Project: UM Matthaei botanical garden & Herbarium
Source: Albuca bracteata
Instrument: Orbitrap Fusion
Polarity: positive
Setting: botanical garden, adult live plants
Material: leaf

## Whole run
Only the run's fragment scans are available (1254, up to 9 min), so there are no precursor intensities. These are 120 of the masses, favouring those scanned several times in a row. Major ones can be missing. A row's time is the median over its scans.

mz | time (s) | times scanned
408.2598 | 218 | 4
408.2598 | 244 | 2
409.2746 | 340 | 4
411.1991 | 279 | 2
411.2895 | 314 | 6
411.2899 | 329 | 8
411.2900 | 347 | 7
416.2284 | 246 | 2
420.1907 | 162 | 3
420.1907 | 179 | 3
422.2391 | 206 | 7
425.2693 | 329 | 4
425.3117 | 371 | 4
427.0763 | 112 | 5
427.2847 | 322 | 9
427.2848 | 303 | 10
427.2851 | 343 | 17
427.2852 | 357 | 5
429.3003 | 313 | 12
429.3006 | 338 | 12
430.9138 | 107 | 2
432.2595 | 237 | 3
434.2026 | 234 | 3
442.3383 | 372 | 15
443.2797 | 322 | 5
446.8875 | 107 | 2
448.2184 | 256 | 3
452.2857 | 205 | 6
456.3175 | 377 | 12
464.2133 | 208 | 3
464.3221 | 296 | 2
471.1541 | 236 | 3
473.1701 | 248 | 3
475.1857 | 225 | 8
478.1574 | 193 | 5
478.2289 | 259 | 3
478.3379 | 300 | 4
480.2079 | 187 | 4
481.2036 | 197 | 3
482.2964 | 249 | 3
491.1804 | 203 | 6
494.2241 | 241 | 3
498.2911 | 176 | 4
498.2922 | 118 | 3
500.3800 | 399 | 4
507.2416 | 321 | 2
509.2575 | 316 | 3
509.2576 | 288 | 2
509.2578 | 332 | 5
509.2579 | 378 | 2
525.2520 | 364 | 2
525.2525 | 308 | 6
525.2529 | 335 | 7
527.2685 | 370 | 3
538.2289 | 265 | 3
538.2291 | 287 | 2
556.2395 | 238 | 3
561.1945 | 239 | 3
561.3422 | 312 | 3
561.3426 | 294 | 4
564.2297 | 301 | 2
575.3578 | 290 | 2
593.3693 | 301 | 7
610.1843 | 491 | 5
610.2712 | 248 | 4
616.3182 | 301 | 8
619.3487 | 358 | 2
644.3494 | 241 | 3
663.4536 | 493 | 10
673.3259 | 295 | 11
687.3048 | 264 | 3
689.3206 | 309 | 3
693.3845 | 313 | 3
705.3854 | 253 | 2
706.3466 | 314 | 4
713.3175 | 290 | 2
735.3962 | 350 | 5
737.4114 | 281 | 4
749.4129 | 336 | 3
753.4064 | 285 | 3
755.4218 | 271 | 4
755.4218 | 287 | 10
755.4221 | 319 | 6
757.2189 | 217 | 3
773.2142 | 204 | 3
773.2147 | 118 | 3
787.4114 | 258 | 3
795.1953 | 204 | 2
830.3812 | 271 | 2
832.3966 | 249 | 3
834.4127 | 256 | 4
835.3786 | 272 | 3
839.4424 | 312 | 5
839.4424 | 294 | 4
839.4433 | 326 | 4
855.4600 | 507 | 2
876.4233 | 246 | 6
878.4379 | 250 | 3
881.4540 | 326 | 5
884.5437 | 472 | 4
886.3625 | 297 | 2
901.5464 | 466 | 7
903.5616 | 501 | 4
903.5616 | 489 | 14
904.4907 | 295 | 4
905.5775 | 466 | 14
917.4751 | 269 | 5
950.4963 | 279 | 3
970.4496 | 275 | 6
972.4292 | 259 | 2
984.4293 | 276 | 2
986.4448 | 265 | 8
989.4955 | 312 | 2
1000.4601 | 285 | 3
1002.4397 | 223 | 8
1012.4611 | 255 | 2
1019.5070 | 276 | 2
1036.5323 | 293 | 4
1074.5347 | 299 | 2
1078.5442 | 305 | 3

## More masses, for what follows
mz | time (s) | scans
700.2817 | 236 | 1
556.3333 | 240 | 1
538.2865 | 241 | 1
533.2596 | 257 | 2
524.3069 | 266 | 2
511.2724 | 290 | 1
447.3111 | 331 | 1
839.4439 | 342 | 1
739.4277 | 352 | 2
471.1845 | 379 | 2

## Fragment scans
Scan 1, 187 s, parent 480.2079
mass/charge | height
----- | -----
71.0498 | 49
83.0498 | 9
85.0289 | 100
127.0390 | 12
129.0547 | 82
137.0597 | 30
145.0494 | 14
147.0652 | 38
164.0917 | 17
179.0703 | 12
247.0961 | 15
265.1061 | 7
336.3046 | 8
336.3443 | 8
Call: C20H30O12, [M+NH4]+: Verbasoside or an isomer (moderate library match). CC1OC(OC2C(O)C(CO)OC(OCCc3ccc(O)c(O)c3)C2O)C(O)C(O)C1O. Class: Organic oxygen compounds / Organooxygen compounds.
Fragment ions: 71.0498 C4H7O+; 83.0498 C5H7O+; 85.0289 C4H5O2+; 127.0390 C6H7O3+; 129.0547 C6H9O3+; 137.0597 C8H9O2+; 145.0494 C6H9O4+; 147.0652 C6H11O4+; 179.0703 C10H11O3+; 247.0961 C14H15O4+

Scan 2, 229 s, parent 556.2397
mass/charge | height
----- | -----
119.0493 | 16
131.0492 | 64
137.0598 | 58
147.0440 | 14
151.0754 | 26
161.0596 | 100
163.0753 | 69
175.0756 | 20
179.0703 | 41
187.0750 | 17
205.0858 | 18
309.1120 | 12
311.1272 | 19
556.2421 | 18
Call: Tentatively COc1cc(C(OC2OC(CO)C(O)C(O)C2O)C(CO)Oc2ccc(C=CCO)cc2OC)ccc1O or a related isomer (C26H34O12, [M+NH4]+). Confidence 0.53.
Fragment ions: 119.0493 C8H7O+; 131.0492 C9H7O+; 137.0598 C8H9O2+; 147.0440 C9H7O2+; 151.0754 C9H11O2+; 161.0596 C10H9O2+; 163.0753 C10H11O2+; 175.0756 C11H11O2+; 179.0703 C10H11O3+; 187.0750 C12H11O2+; 205.0858 C12H13O3+; 556.2421 precursor

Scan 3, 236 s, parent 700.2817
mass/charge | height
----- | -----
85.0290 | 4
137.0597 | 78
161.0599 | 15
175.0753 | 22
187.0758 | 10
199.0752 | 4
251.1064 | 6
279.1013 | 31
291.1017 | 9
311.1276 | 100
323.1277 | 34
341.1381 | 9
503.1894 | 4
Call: Tentatively COc1cc(C2Oc3c(OC)cc(C=CCOC4OC(CO)C(O)C(O)C4O)cc3C2CO)ccc1OC1OC(CO)C(O)C(O)C1O or a related isomer (C32H42O16, [M+NH4]+). Confidence 0.53. Likely class: 2-arylbenzofuran flavonoids.
Fragment ions: 85.0290 C4H5O2+; 137.0597 C8H9O2+; 161.0599 C10H9O2+; 175.0753 C11H11O2+; 187.0758 C12H11O2+; 199.0752 C13H11O2+; 251.1064 C17H15O2+; 279.1013 C18H15O3+; 291.1017 C19H15O3+; 311.1276 C19H19O4+; 323.1277 C20H19O4+; 341.1381 C20H21O5+; 503.1894 C26H31O10+

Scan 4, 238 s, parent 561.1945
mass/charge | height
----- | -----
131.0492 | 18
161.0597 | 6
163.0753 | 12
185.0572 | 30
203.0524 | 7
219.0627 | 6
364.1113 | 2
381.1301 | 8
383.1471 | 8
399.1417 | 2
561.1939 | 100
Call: Appears at about the same time as scan 2, and the two masses fit one molecule, C26H34O12, as [M+NH4]+ there and [M+Na]+ here. Without that clue: Tentatively COc1cc(C(O)C(CO)Oc2ccc(C=CCOC3OC(CO)C(O)C(O)C3O)cc2OC)ccc1O or a related isomer (C26H34O12, [M+Na]+). Confidence 0.51.
Ranked candidates for C26H34O12 [M+Na]+: COc1cc(C(O)C(CO)Oc2ccc(C=CCOC3OC(CO)C(O)C(O)C3O)cc2OC)ccc1O, p=14%; COc1cc(C(OC2OC(CO)C(O)C(O)C2O)C(CO)Oc2ccc(C=CCO)cc2OC)ccc1O, p=5%; other, p=81%
Fragment ions: 131.0492 C9H7O+; 161.0597 C10H9O2+; 163.0753 C10H11O2+; 185.0572 C10H10NaO2+; 203.0524 C6H12NaO6+; 219.0627 C10H12NaO4+; 381.1301 C20H22NaO6+; 399.1417 C20H24NaO7+; 561.1939 precursor

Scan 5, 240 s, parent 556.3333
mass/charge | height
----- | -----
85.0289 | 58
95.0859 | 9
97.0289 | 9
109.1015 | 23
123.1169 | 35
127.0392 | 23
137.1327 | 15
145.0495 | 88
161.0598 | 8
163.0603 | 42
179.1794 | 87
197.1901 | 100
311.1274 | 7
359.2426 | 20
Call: Tentatively CC(CCC1C(C)CC(OC2OC(CO)C(O)C(O)C2O)CC1(C)C)OC1OC(CO)C(O)C(O)C1O or a related isomer (C25H46O12, [M+NH4]+). Confidence 0.51.
Fragment ions: 85.0289 C4H5O2+; 95.0859 C7H11+; 97.0289 C5H5O2+; 109.1015 C8H13+; 123.1169 C9H15+; 127.0392 C6H7O3+; 137.1327 C10H17+; 145.0495 C6H9O4+; 161.0598 C10H9O2+; 163.0603 C6H11O5+; 179.1794 C13H23+; 197.1901 C13H25O+; 359.2426 C19H35O6+

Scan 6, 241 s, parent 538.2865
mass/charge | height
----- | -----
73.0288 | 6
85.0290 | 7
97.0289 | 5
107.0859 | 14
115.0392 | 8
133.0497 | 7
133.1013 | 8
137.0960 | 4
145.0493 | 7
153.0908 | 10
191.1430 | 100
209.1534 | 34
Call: [M+NH4]+ of C24H40O12; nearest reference CC(C=CC1(O)C(C)CC(=O)CC1(C)C)OC1OC(COC2OCC(O)C(O)C2O)C(O)C(O)C1O, or a close isomer. Belongs to Fatty Acyls.
Fragment ions: 97.0289 C5H5O2+; 107.0859 C8H11+; 115.0392 C5H7O3+; 133.0497 C5H9O4+; 153.0908 C9H13O2+; 191.1430 C13H19O+; 209.1534 C13H21O2+

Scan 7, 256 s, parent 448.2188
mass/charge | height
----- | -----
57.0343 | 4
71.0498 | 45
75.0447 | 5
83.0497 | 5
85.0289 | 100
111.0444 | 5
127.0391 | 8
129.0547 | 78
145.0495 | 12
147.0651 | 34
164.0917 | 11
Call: Tentatively CC1OC(OC2C(O)C(CO)OC(OCCc3ccccc3)C2O)C(O)C(O)C1O or a related isomer (C20H30O10, [M+NH4]+). Confidence 0.52. Likely class: Organooxygen compounds.
Fragment ions: 57.0343 C3H5O+; 71.0498 C4H7O+; 75.0447 C3H7O2+; 83.0497 C5H7O+; 85.0289 C4H5O2+; 111.0444 C6H7O2+; 127.0391 C6H7O3+; 129.0547 C6H9O3+; 145.0495 C6H9O4+; 147.0651 C6H11O4+; 164.0917 C6H14NO4+

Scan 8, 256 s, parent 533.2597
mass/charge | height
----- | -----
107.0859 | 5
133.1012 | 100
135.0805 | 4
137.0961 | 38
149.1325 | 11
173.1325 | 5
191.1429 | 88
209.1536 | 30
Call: Tentatively CC1=CC(=O)CC(C)(C)C1C=CC(C)OC1OC(CO)C(O)C(O)C1OC1OC(CO)C(O)C(O)C1O or a related isomer (C25H40O12, [M+H]+). Confidence 0.51. Likely class: Fatty Acyls.
Ranked candidates for C25H40O12 [M+H]+: CC1=CC(=O)CC(C)(C)C1C=CC(C)OC1OC(CO)C(O)C(O)C1OC1OC(CO)C(O)C(O)C1O, p=12%; CC1=CC(=O)CC(C)(C)C1C=CC(C)OC1OC(COC2OC(CO)C(O)C(O)C2O)C(O)C(O)C1O, p=11%; other, p=77%
Fragment ions: 107.0859 C8H11+; 133.1012 C10H13+; 135.0805 C9H11O+; 137.0961 C9H13O+; 149.1325 C11H17+; 173.1325 C13H17+; 191.1429 C13H19O+; 209.1536 C13H21O2+

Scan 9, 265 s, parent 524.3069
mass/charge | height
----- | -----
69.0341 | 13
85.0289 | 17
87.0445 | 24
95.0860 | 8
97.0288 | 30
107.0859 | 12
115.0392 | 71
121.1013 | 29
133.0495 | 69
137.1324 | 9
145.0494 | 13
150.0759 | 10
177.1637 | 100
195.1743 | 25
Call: Level 2: C24H42O11 | [M+NH4]+ | CC(O)C=CC1C(C)CC(OC2OC(COC3OCC(O)(CO)C3O)C(O)C(O)C2O)CC1(C)C Isomers are not excluded. Belongs to Lipids and lipid-like molecules / Prenol lipids.
Fragment ions: 69.0341 C4H5O+; 85.0289 C4H5O2+; 87.0445 C4H7O2+; 95.0860 C7H11+; 97.0288 C5H5O2+; 107.0859 C8H11+; 115.0392 C5H7O3+; 121.1013 C9H13+; 133.0495 C5H9O4+; 137.1324 C10H17+; 145.0494 C6H9O4+; 150.0759 C5H12NO4+; 177.1637 C13H21+; 195.1743 C13H23O+

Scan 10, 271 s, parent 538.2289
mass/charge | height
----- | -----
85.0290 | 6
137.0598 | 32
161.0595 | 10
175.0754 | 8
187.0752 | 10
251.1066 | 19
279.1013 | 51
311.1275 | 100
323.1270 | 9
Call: Level 3: C26H32O11 | [M+NH4]+ | Dehydrodiconiferyl alcohol 4-O-beta-D-glucopyranoside or isomer | COc1cc(C2Oc3c(OC)cc(C=CCO)cc3C2CO)ccc1OC1OC(CO)C(O)C(O)C1O. (2-arylbenzofuran flavonoids).
Fragment ions: 85.0290 C4H5O2+; 137.0598 C8H9O2+; 161.0595 C10H9O2+; 175.0754 C11H11O2+; 187.0752 C12H11O2+; 251.1066 C17H15O2+; 279.1013 C18H15O3+; 311.1275 C19H19O4+

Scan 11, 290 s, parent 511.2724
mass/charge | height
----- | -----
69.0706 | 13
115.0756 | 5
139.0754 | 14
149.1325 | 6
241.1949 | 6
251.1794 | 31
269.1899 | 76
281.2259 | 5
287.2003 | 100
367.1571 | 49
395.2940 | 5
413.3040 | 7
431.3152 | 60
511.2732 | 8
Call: Tentatively CC1CCC2(OC1)OC1CC3C4CC=C5CC(O)CC(OS(=O)(=O)O)C5(C)C4CCC3(C)C1C2C or a related isomer (C27H42O7S, [M+H]+). Confidence 0.50. Likely class: Steroids and steroid derivatives.
Fragment ions: 69.0706 C5H9+; 115.0756 C6H11O2+; 139.0754 C8H11O2+; 149.1325 C11H17+; 241.1949 C18H25+; 251.1794 C19H23+; 269.1899 C19H25O+; 281.2259 C21H29+; 287.2003 C19H27O2+; 367.1571 C19H27O5S+; 413.3040 C27H41O3+; 431.3152 C27H43O4+; 511.2732 precursor

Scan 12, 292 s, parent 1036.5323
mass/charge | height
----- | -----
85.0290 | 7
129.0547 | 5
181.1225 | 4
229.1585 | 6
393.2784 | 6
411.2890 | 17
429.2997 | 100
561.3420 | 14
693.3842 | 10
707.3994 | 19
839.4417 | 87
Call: Tentatively C=C(CCC1(O)OC2CC3C4CC=C5CC(O)CC(OC6OCC(O)C(OC7OCC(O)C(O)C7O)C6OC6OC(C)C(O)C(O)C6O)C5(C)C4CCC3(C)C2C1C)COC1OC(CO)C(O)C(O)C1O or a related isomer (C49H78O22, [M+NH4]+). Confidence 0.51. Likely class: Steroids and steroid derivatives.
Fragment ions: 85.0290 C4H5O2+; 129.0547 C6H9O3+; 181.1225 C11H17O2+; 229.1585 C16H21O+; 393.2784 C27H37O2+; 411.2890 C27H39O3+; 429.2997 C27H41O4+; 693.3842 C37H57O12+; 707.3994 C38H59O12+; 839.4417 C43H67O16+

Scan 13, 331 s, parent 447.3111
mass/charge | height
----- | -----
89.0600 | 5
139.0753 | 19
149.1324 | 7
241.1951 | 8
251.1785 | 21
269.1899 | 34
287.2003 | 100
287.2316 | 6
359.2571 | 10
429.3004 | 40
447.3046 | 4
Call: Tentatively 27-Hydroxyruscogenin, CC1C2C(CC3C4CC=C5CC(O)CC(O)C5(C)C4CCC32C)OC12CCC(CO)CO2 or a related isomer (C27H42O5, [M+H]+). Confidence 0.52. Likely class: Steroids and steroid derivatives.
Fragment ions: 139.0753 C8H11O2+; 149.1324 C11H17+; 241.1951 C18H25+; 269.1899 C19H25O+; 287.2003 C19H27O2+; 359.2571 C23H35O3+; 429.3004 C27H41O4+

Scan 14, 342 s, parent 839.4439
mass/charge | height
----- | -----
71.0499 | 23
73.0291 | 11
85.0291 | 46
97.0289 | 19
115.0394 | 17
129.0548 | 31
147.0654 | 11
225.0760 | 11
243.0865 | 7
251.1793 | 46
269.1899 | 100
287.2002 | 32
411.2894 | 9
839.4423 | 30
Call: Tentatively C=C1CCC2(OC1)OC1CC3C4CC=C5CC(O)CC(OC6OCC(O)C(OC7OCC(O)C(O)C7O)C6OC6OC(C)C(O)C(O)C6O)C5(C)C4CCC3(C)C1C2C or a related isomer (C43H66O16, [M+H]+). Confidence 0.50. Likely class: Steroids and steroid derivatives.
Fragment ions: 71.0499 C4H7O+; 73.0291 C3H5O2+; 85.0291 C4H5O2+; 97.0289 C5H5O2+; 115.0394 C5H7O3+; 129.0548 C6H9O3+; 147.0654 C6H11O4+; 225.0760 C11H13O5+; 243.0865 C11H15O6+; 251.1793 C19H23+; 269.1899 C19H25O+; 287.2002 C19H27O2+; 411.2894 C27H39O3+; 839.4423 precursor

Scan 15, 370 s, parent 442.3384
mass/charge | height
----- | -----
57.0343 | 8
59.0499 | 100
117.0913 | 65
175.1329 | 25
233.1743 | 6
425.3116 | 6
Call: Likely PPG (7), CC(O)COC(C)COC(C)COC(C)COC(C)COC(C)COC(C)CO (C21H44O8, [M+NH4]+). Confidence 0.86. Likely class: Organooxygen compounds.
Ranked candidates for C21H44O8 [M+NH4]+: PPG (7), CC(O)COC(C)COC(C)COC(C)COC(C)COC(C)COC(C)CO, p=86%; CC(O)COCC(C)OCC(C)OCC(C)OCC(C)OCC(C)OCC(C)O, p=3%; other, p=11%
Fragment ions: 57.0343 C3H5O+; 59.0499 C3H7O+; 117.0913 C6H13O2+; 175.1329 C9H19O3+; 233.1743 C12H25O4+; 425.3116 C21H45O8+

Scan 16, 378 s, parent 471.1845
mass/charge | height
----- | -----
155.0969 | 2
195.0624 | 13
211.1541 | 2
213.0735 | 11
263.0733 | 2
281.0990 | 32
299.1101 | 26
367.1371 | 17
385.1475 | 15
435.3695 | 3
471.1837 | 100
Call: Likely CC(O)CC(=O)OC(C)CC(=O)OC(C)CC(=O)OC(C)CC(=O)OC(C)CC(=O)O (C20H32O11, [M+Na]+). Confidence 0.78. Likely class: Carboxylic acids and derivatives.
Ranked candidates for C20H32O11 [M+Na]+: CC(O)CC(=O)OC(C)CC(=O)OC(C)CC(=O)OC(C)CC(=O)OC(C)CC(=O)O, p=78%; other, p=22%
Fragment ions: 195.0624 C8H12NaO4+; 213.0735 C8H14NaO5+; 263.0733 C8H16NaO8+; 281.0990 C12H18NaO6+; 299.1101 C12H20NaO7+; 471.1837 precursor

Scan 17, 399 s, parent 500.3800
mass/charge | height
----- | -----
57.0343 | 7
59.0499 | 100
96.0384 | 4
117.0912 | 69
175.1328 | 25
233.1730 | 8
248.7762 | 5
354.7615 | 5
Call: Likely PPG (8), CC(O)COC(C)COC(C)COC(C)COC(C)COC(C)COC(C)COC(C)CO (C24H50O9, [M+NH4]+). Confidence 0.72. Likely class: Organooxygen compounds.
Ranked candidates for C24H50O9 [M+NH4]+: PPG (8), CC(O)COC(C)COC(C)COC(C)COC(C)COC(C)COC(C)COC(C)CO, p=72%; CC(O)COC(C)COC(C)COC(C)COCC(C)OCC(C)OCC(C)OCC(C)O, p=6%; other, p=22%
Fragment ions: 57.0343 C3H5O+; 59.0499 C3H7O+; 117.0912 C6H13O2+; 175.1328 C9H19O3+

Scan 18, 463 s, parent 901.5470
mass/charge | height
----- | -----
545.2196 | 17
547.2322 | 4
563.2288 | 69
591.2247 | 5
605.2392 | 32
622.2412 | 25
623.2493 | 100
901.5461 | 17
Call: Tentatively C=CC1=C(C)C2=NC1=CC1=NC(=C(CC)C1=CO)C=c1[nH]c3c(c1C)C(=O)C(O)(C(=O)OC)C=3C1=NC(=C2)C(C)C1CCC(=O)OCC=C(C)CCCC(C)CCCC(C)CCCC(C)C or a related isomer (C55H72N4O7, [M+H]+). Confidence 0.51.
Fragment ions: 545.2196 C33H29N4O4+; 547.2322 C33H31N4O4+; 563.2288 C33H31N4O5+; 591.2247 C34H31N4O6+; 605.2392 C35H33N4O6+; 622.2412 C35H34N4O7+•; 623.2493 C35H35N4O7+; 901.5461 precursor

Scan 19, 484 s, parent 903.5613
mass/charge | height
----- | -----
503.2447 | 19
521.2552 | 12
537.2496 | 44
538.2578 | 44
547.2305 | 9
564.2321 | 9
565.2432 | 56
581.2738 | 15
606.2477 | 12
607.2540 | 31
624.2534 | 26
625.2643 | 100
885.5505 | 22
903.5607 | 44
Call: Tentatively C=Cc1c(C)c2cc3nc(c4c5nc(cc6[nH]c(cc1[nH]2)c(C)c6CC)C(C)=C5C(=O)OC4(O)C(=O)OC)C(CCC(=O)OCC=C(C)CCCC(C)CCCC(C)CCCC(C)C)C3C or a related isomer (C55H74N4O7, [M+H]+). Confidence 0.62. Likely class: Tetrapyrroles and derivatives.
Fragment ions: 537.2496 C32H33N4O4+; 565.2432 C33H33N4O5+; 581.2738 C34H37N4O5+; 606.2477 C37H36NO7+; 607.2540 C35H35N4O6+; 625.2643 C35H37N4O7+; 885.5505 C55H73N4O6+; 903.5607 precursor

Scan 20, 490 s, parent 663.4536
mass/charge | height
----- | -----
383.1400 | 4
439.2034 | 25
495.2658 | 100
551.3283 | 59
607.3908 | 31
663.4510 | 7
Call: Tris(2,4-di-tert-butylphenyl)phosphate, C42H63O4P, [M+H]+, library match (level 2). SMILES CC(C)(C)c1ccc(OP(=O)(Oc2ccc(C(C)(C)C)cc2C(C)(C)C)Oc2ccc(C(C)(C)C)cc2C(C)(C)C)c(C(C)(C)C)c1. Belongs to Organic phosphoric acids and derivatives.
Fragment ions: 383.1400 C22H24O4P+; 439.2034 C26H32O4P+; 495.2658 C30H40O4P+; 551.3283 C34H48O4P+; 607.3908 C38H56O4P+; 663.4510 precursor

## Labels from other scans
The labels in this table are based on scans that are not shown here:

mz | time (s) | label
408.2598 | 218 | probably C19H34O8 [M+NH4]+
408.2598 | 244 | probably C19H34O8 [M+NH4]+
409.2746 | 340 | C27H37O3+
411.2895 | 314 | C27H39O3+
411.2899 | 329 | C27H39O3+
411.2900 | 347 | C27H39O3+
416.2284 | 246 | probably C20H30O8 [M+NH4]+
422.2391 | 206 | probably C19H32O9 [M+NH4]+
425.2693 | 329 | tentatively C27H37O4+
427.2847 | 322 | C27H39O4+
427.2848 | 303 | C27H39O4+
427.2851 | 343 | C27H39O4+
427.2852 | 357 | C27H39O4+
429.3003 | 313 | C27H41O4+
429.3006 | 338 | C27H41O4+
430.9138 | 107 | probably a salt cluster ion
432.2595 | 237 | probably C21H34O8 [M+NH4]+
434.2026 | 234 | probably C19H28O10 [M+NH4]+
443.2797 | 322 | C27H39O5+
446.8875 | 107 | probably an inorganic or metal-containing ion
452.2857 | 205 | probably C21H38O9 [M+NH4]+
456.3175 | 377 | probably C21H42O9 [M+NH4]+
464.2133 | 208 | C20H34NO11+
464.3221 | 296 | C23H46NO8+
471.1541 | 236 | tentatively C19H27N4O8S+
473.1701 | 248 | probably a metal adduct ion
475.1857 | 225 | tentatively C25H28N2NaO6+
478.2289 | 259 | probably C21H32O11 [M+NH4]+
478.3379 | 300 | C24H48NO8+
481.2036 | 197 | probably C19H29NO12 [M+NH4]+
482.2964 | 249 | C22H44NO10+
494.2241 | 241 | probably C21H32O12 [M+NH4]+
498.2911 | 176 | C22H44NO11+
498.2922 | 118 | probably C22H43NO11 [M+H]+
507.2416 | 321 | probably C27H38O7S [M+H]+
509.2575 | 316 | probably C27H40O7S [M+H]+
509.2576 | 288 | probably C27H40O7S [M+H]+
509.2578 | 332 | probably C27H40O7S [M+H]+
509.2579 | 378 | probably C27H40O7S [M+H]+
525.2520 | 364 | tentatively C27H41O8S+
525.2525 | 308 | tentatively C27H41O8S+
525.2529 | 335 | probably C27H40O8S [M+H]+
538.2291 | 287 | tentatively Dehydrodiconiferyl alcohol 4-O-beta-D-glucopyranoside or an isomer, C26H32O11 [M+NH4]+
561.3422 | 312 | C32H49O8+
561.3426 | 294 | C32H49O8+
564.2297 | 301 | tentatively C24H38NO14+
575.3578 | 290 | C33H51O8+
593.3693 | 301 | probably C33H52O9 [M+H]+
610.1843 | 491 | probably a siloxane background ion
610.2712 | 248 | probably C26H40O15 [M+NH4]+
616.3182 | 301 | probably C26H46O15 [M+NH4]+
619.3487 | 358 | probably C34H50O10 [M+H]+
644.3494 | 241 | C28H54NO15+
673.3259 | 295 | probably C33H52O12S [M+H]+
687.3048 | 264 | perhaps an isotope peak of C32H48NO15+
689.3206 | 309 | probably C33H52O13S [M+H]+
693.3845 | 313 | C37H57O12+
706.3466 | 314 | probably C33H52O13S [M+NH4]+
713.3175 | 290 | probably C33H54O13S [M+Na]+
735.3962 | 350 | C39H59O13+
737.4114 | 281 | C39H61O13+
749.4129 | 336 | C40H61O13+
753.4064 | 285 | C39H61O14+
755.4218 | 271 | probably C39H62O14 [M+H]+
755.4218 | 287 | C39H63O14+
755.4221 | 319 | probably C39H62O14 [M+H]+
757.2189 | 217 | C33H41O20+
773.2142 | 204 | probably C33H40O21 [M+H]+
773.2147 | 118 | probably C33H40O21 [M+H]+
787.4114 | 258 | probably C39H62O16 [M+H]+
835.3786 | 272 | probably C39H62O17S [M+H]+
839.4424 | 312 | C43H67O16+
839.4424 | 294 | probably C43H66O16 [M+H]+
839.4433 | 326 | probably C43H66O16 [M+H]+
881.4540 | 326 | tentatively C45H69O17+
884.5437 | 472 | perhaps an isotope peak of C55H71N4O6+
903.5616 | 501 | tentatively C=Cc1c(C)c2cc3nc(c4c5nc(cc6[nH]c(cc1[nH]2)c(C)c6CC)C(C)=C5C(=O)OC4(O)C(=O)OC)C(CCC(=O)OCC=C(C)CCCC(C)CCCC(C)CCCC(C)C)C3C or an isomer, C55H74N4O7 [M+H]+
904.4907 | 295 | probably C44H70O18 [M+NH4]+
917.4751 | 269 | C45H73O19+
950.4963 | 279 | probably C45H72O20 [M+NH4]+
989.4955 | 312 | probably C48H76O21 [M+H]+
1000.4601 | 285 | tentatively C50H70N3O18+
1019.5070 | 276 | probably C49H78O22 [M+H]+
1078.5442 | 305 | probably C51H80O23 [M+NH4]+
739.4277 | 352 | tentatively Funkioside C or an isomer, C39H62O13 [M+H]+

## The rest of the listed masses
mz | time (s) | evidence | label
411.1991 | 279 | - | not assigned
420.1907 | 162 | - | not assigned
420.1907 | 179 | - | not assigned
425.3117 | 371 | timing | probably [M+H]+ of the molecule that gives 442.3383 (likely PPG (7)), usually a lab contaminant
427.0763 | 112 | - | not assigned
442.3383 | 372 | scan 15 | likely PPG (7), C21H44O8 [M+NH4]+, usually a lab contaminant
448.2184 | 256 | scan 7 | tentatively CC1OC(OC2C(O)C(CO)OC(OCCc3ccccc3)C2O)C(O)C(O)C1O or an isomer, C20H30O10 [M+NH4]+
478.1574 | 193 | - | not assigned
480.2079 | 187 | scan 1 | tentatively Verbasoside or an isomer, C20H30O12 [M+NH4]+
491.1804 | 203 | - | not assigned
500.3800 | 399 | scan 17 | likely PPG (8), C24H50O9 [M+NH4]+, usually a lab contaminant
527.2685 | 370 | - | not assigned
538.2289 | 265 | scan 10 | tentatively Dehydrodiconiferyl alcohol 4-O-beta-D-glucopyranoside or an isomer, C26H32O11 [M+NH4]+
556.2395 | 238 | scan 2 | tentatively COc1cc(C(OC2OC(CO)C(O)C(O)C2O)C(CO)Oc2ccc(C=CCO)cc2OC)ccc1O or an isomer, C26H34O12 [M+NH4]+
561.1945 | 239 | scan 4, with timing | tentatively COc1cc(C(O)C(CO)Oc2ccc(C=CCOC3OC(CO)C(O)C(O)C3O)cc2OC)ccc1O or an isomer, C26H34O12 [M+Na]+, though it may just be [M+Na]+ of the molecule that gives 556.2395 (C26H34O12)
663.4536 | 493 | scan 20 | putatively Tris(2,4-di-tert-butylphenyl)phosphate, C42H63O4P [M+H]+, usually a lab contaminant
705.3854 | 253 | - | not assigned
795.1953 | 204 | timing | probably [M+Na]+ of the molecule that gives 773.2142 (C33H40O21)
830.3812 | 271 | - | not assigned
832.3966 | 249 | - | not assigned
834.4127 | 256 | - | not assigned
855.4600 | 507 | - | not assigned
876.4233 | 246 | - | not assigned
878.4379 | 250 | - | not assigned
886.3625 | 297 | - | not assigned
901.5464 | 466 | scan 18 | tentatively C=CC1=C(C)C2=NC1=CC1=NC(=C(CC)C1=CO)C=c1[nH]c3c(c1C)C(=O)C(O)(C(=O)OC)C=3C1=NC(=C2)C(C)C1CCC(=O)OCC=C(C)CCCC(C)CCCC(C)CCCC(C)C or an isomer, C55H72N4O7 [M+H]+
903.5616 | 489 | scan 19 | tentatively C=Cc1c(C)c2cc3nc(c4c5nc(cc6[nH]c(cc1[nH]2)c(C)c6CC)C(C)=C5C(=O)OC4(O)C(=O)OC)C(CCC(=O)OCC=C(C)CCCC(C)CCCC(C)CCCC(C)C)C3C or an isomer, C55H74N4O7 [M+H]+
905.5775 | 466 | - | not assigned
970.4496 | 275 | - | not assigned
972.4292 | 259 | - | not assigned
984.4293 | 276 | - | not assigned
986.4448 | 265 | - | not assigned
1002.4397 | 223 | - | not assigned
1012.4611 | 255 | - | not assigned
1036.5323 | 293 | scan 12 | tentatively C=C(CCC1(O)OC2CC3C4CC=C5CC(O)CC(OC6OCC(O)C(OC7OCC(O)C(O)C7O)C6OC6OC(C)C(O)C(O)C6O)C5(C)C4CCC3(C)C2C1C)COC1OC(CO)C(O)C(O)C1O or an isomer, C49H78O22 [M+NH4]+
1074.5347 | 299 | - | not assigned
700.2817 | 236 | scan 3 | tentatively COc1cc(C2Oc3c(OC)cc(C=CCOC4OC(CO)C(O)C(O)C4O)cc3C2CO)ccc1OC1OC(CO)C(O)C(O)C1O or an isomer, C32H42O16 [M+NH4]+
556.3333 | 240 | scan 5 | tentatively CC(CCC1C(C)CC(OC2OC(CO)C(O)C(O)C2O)CC1(C)C)OC1OC(CO)C(O)C(O)C1O or an isomer, C25H46O12 [M+NH4]+
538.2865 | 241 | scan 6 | tentatively CC(C=CC1(O)C(C)CC(=O)CC1(C)C)OC1OC(COC2OCC(O)C(O)C2O)C(O)C(O)C1O or an isomer, C24H40O12 [M+NH4]+
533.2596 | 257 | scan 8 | tentatively CC1=CC(=O)CC(C)(C)C1C=CC(C)OC1OC(CO)C(O)C(O)C1OC1OC(CO)C(O)C(O)C1O or an isomer, C25H40O12 [M+H]+
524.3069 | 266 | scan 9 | putatively CC(O)C=CC1C(C)CC(OC2OC(COC3OCC(O)(CO)C3O)C(O)C(O)C2O)CC1(C)C or an isomer, C24H42O11 [M+NH4]+
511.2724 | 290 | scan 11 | tentatively CC1CCC2(OC1)OC1CC3C4CC=C5CC(O)CC(OS(=O)(=O)O)C5(C)C4CCC3(C)C1C2C or an isomer, C27H42O7S [M+H]+
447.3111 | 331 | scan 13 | tentatively 27-Hydroxyruscogenin or an isomer, C27H42O5 [M+H]+
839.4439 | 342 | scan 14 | tentatively C=C1CCC2(OC1)OC1CC3C4CC=C5CC(O)CC(OC6OCC(O)C(OC7OCC(O)C(O)C7O)C6OC6OC(C)C(O)C(O)C6O)C5(C)C4CCC3(C)C1C2C or an isomer, C43H66O16 [M+H]+
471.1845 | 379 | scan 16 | likely CC(O)CC(=O)OC(C)CC(=O)OC(C)CC(=O)OC(C)CC(=O)OC(C)CC(=O)O, C20H32O11 [M+Na]+

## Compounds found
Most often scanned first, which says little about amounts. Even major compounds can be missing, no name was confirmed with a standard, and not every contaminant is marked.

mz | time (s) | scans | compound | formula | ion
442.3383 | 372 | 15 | likely PPG (7), usually a lab contaminant | C21H44O8 | [M+NH4]+
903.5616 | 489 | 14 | tentatively C=Cc1c(C)c2cc3nc(c4c5nc(cc6[nH]c(cc1[nH]2)c(C)c6CC)C(C)=C5C(=O)OC4(O)C(=O)OC)C(CCC(=O)OCC=C(C)CCCC(C)CCCC(C)CCCC(C)C)C3C or an isomer | C55H74N4O7 | [M+H]+
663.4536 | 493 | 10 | putatively Tris(2,4-di-tert-butylphenyl)phosphate, usually a lab contaminant | C42H63O4P | [M+H]+
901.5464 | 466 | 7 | tentatively C=CC1=C(C)C2=NC1=CC1=NC(=C(CC)C1=CO)C=c1[nH]c3c(c1C)C(=O)C(O)(C(=O)OC)C=3C1=NC(=C2)C(C)C1CCC(=O)OCC=C(C)CCCC(C)CCCC(C)CCCC(C)C or an isomer | C55H72N4O7 | [M+H]+
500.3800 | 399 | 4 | likely PPG (8), usually a lab contaminant | C24H50O9 | [M+NH4]+
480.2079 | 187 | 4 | tentatively Verbasoside or an isomer | C20H30O12 | [M+NH4]+
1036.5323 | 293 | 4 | tentatively C=C(CCC1(O)OC2CC3C4CC=C5CC(O)CC(OC6OCC(O)C(OC7OCC(O)C(O)C7O)C6OC6OC(C)C(O)C(O)C6O)C5(C)C4CCC3(C)C2C1C)COC1OC(CO)C(O)C(O)C1O or an isomer | C49H78O22 | [M+NH4]+
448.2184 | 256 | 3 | tentatively CC1OC(OC2C(O)C(CO)OC(OCCc3ccccc3)C2O)C(O)C(O)C1O or an isomer | C20H30O10 | [M+NH4]+
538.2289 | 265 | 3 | tentatively Dehydrodiconiferyl alcohol 4-O-beta-D-glucopyranoside or an isomer | C26H32O11 | [M+NH4]+
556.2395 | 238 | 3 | tentatively COc1cc(C(OC2OC(CO)C(O)C(O)C2O)C(CO)Oc2ccc(C=CCO)cc2OC)ccc1O or an isomer | C26H34O12 | [M+NH4]+
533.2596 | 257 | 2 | tentatively CC1=CC(=O)CC(C)(C)C1C=CC(C)OC1OC(CO)C(O)C(O)C1OC1OC(CO)C(O)C(O)C1O or an isomer | C25H40O12 | [M+H]+
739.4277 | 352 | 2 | tentatively Funkioside C or an isomer | C39H62O13 | [M+H]+
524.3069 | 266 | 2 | putatively CC(O)C=CC1C(C)CC(OC2OC(COC3OCC(O)(CO)C3O)C(O)C(O)C2O)CC1(C)C or an isomer | C24H42O11 | [M+NH4]+
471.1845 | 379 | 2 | likely CC(O)CC(=O)OC(C)CC(=O)OC(C)CC(=O)OC(C)CC(=O)OC(C)CC(=O)O | C20H32O11 | [M+Na]+
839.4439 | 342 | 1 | tentatively C=C1CCC2(OC1)OC1CC3C4CC=C5CC(O)CC(OC6OCC(O)C(OC7OCC(O)C(O)C7O)C6OC6OC(C)C(O)C(O)C6O)C5(C)C4CCC3(C)C1C2C or an isomer | C43H66O16 | [M+H]+
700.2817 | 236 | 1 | tentatively COc1cc(C2Oc3c(OC)cc(C=CCOC4OC(CO)C(O)C(O)C4O)cc3C2CO)ccc1OC1OC(CO)C(O)C(O)C1O or an isomer | C32H42O16 | [M+NH4]+
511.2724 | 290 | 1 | tentatively CC1CCC2(OC1)OC1CC3C4CC=C5CC(O)CC(OS(=O)(=O)O)C5(C)C4CCC3(C)C1C2C or an isomer | C27H42O7S | [M+H]+
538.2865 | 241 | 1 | tentatively CC(C=CC1(O)C(C)CC(=O)CC1(C)C)OC1OC(COC2OCC(O)C(O)C2O)C(O)C(O)C1O or an isomer | C24H40O12 | [M+NH4]+
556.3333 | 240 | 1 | tentatively CC(CCC1C(C)CC(OC2OC(CO)C(O)C(O)C2O)CC1(C)C)OC1OC(CO)C(O)C(O)C1O or an isomer | C25H46O12 | [M+NH4]+
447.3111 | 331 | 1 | tentatively 27-Hydroxyruscogenin or an isomer | C27H42O5 | [M+H]+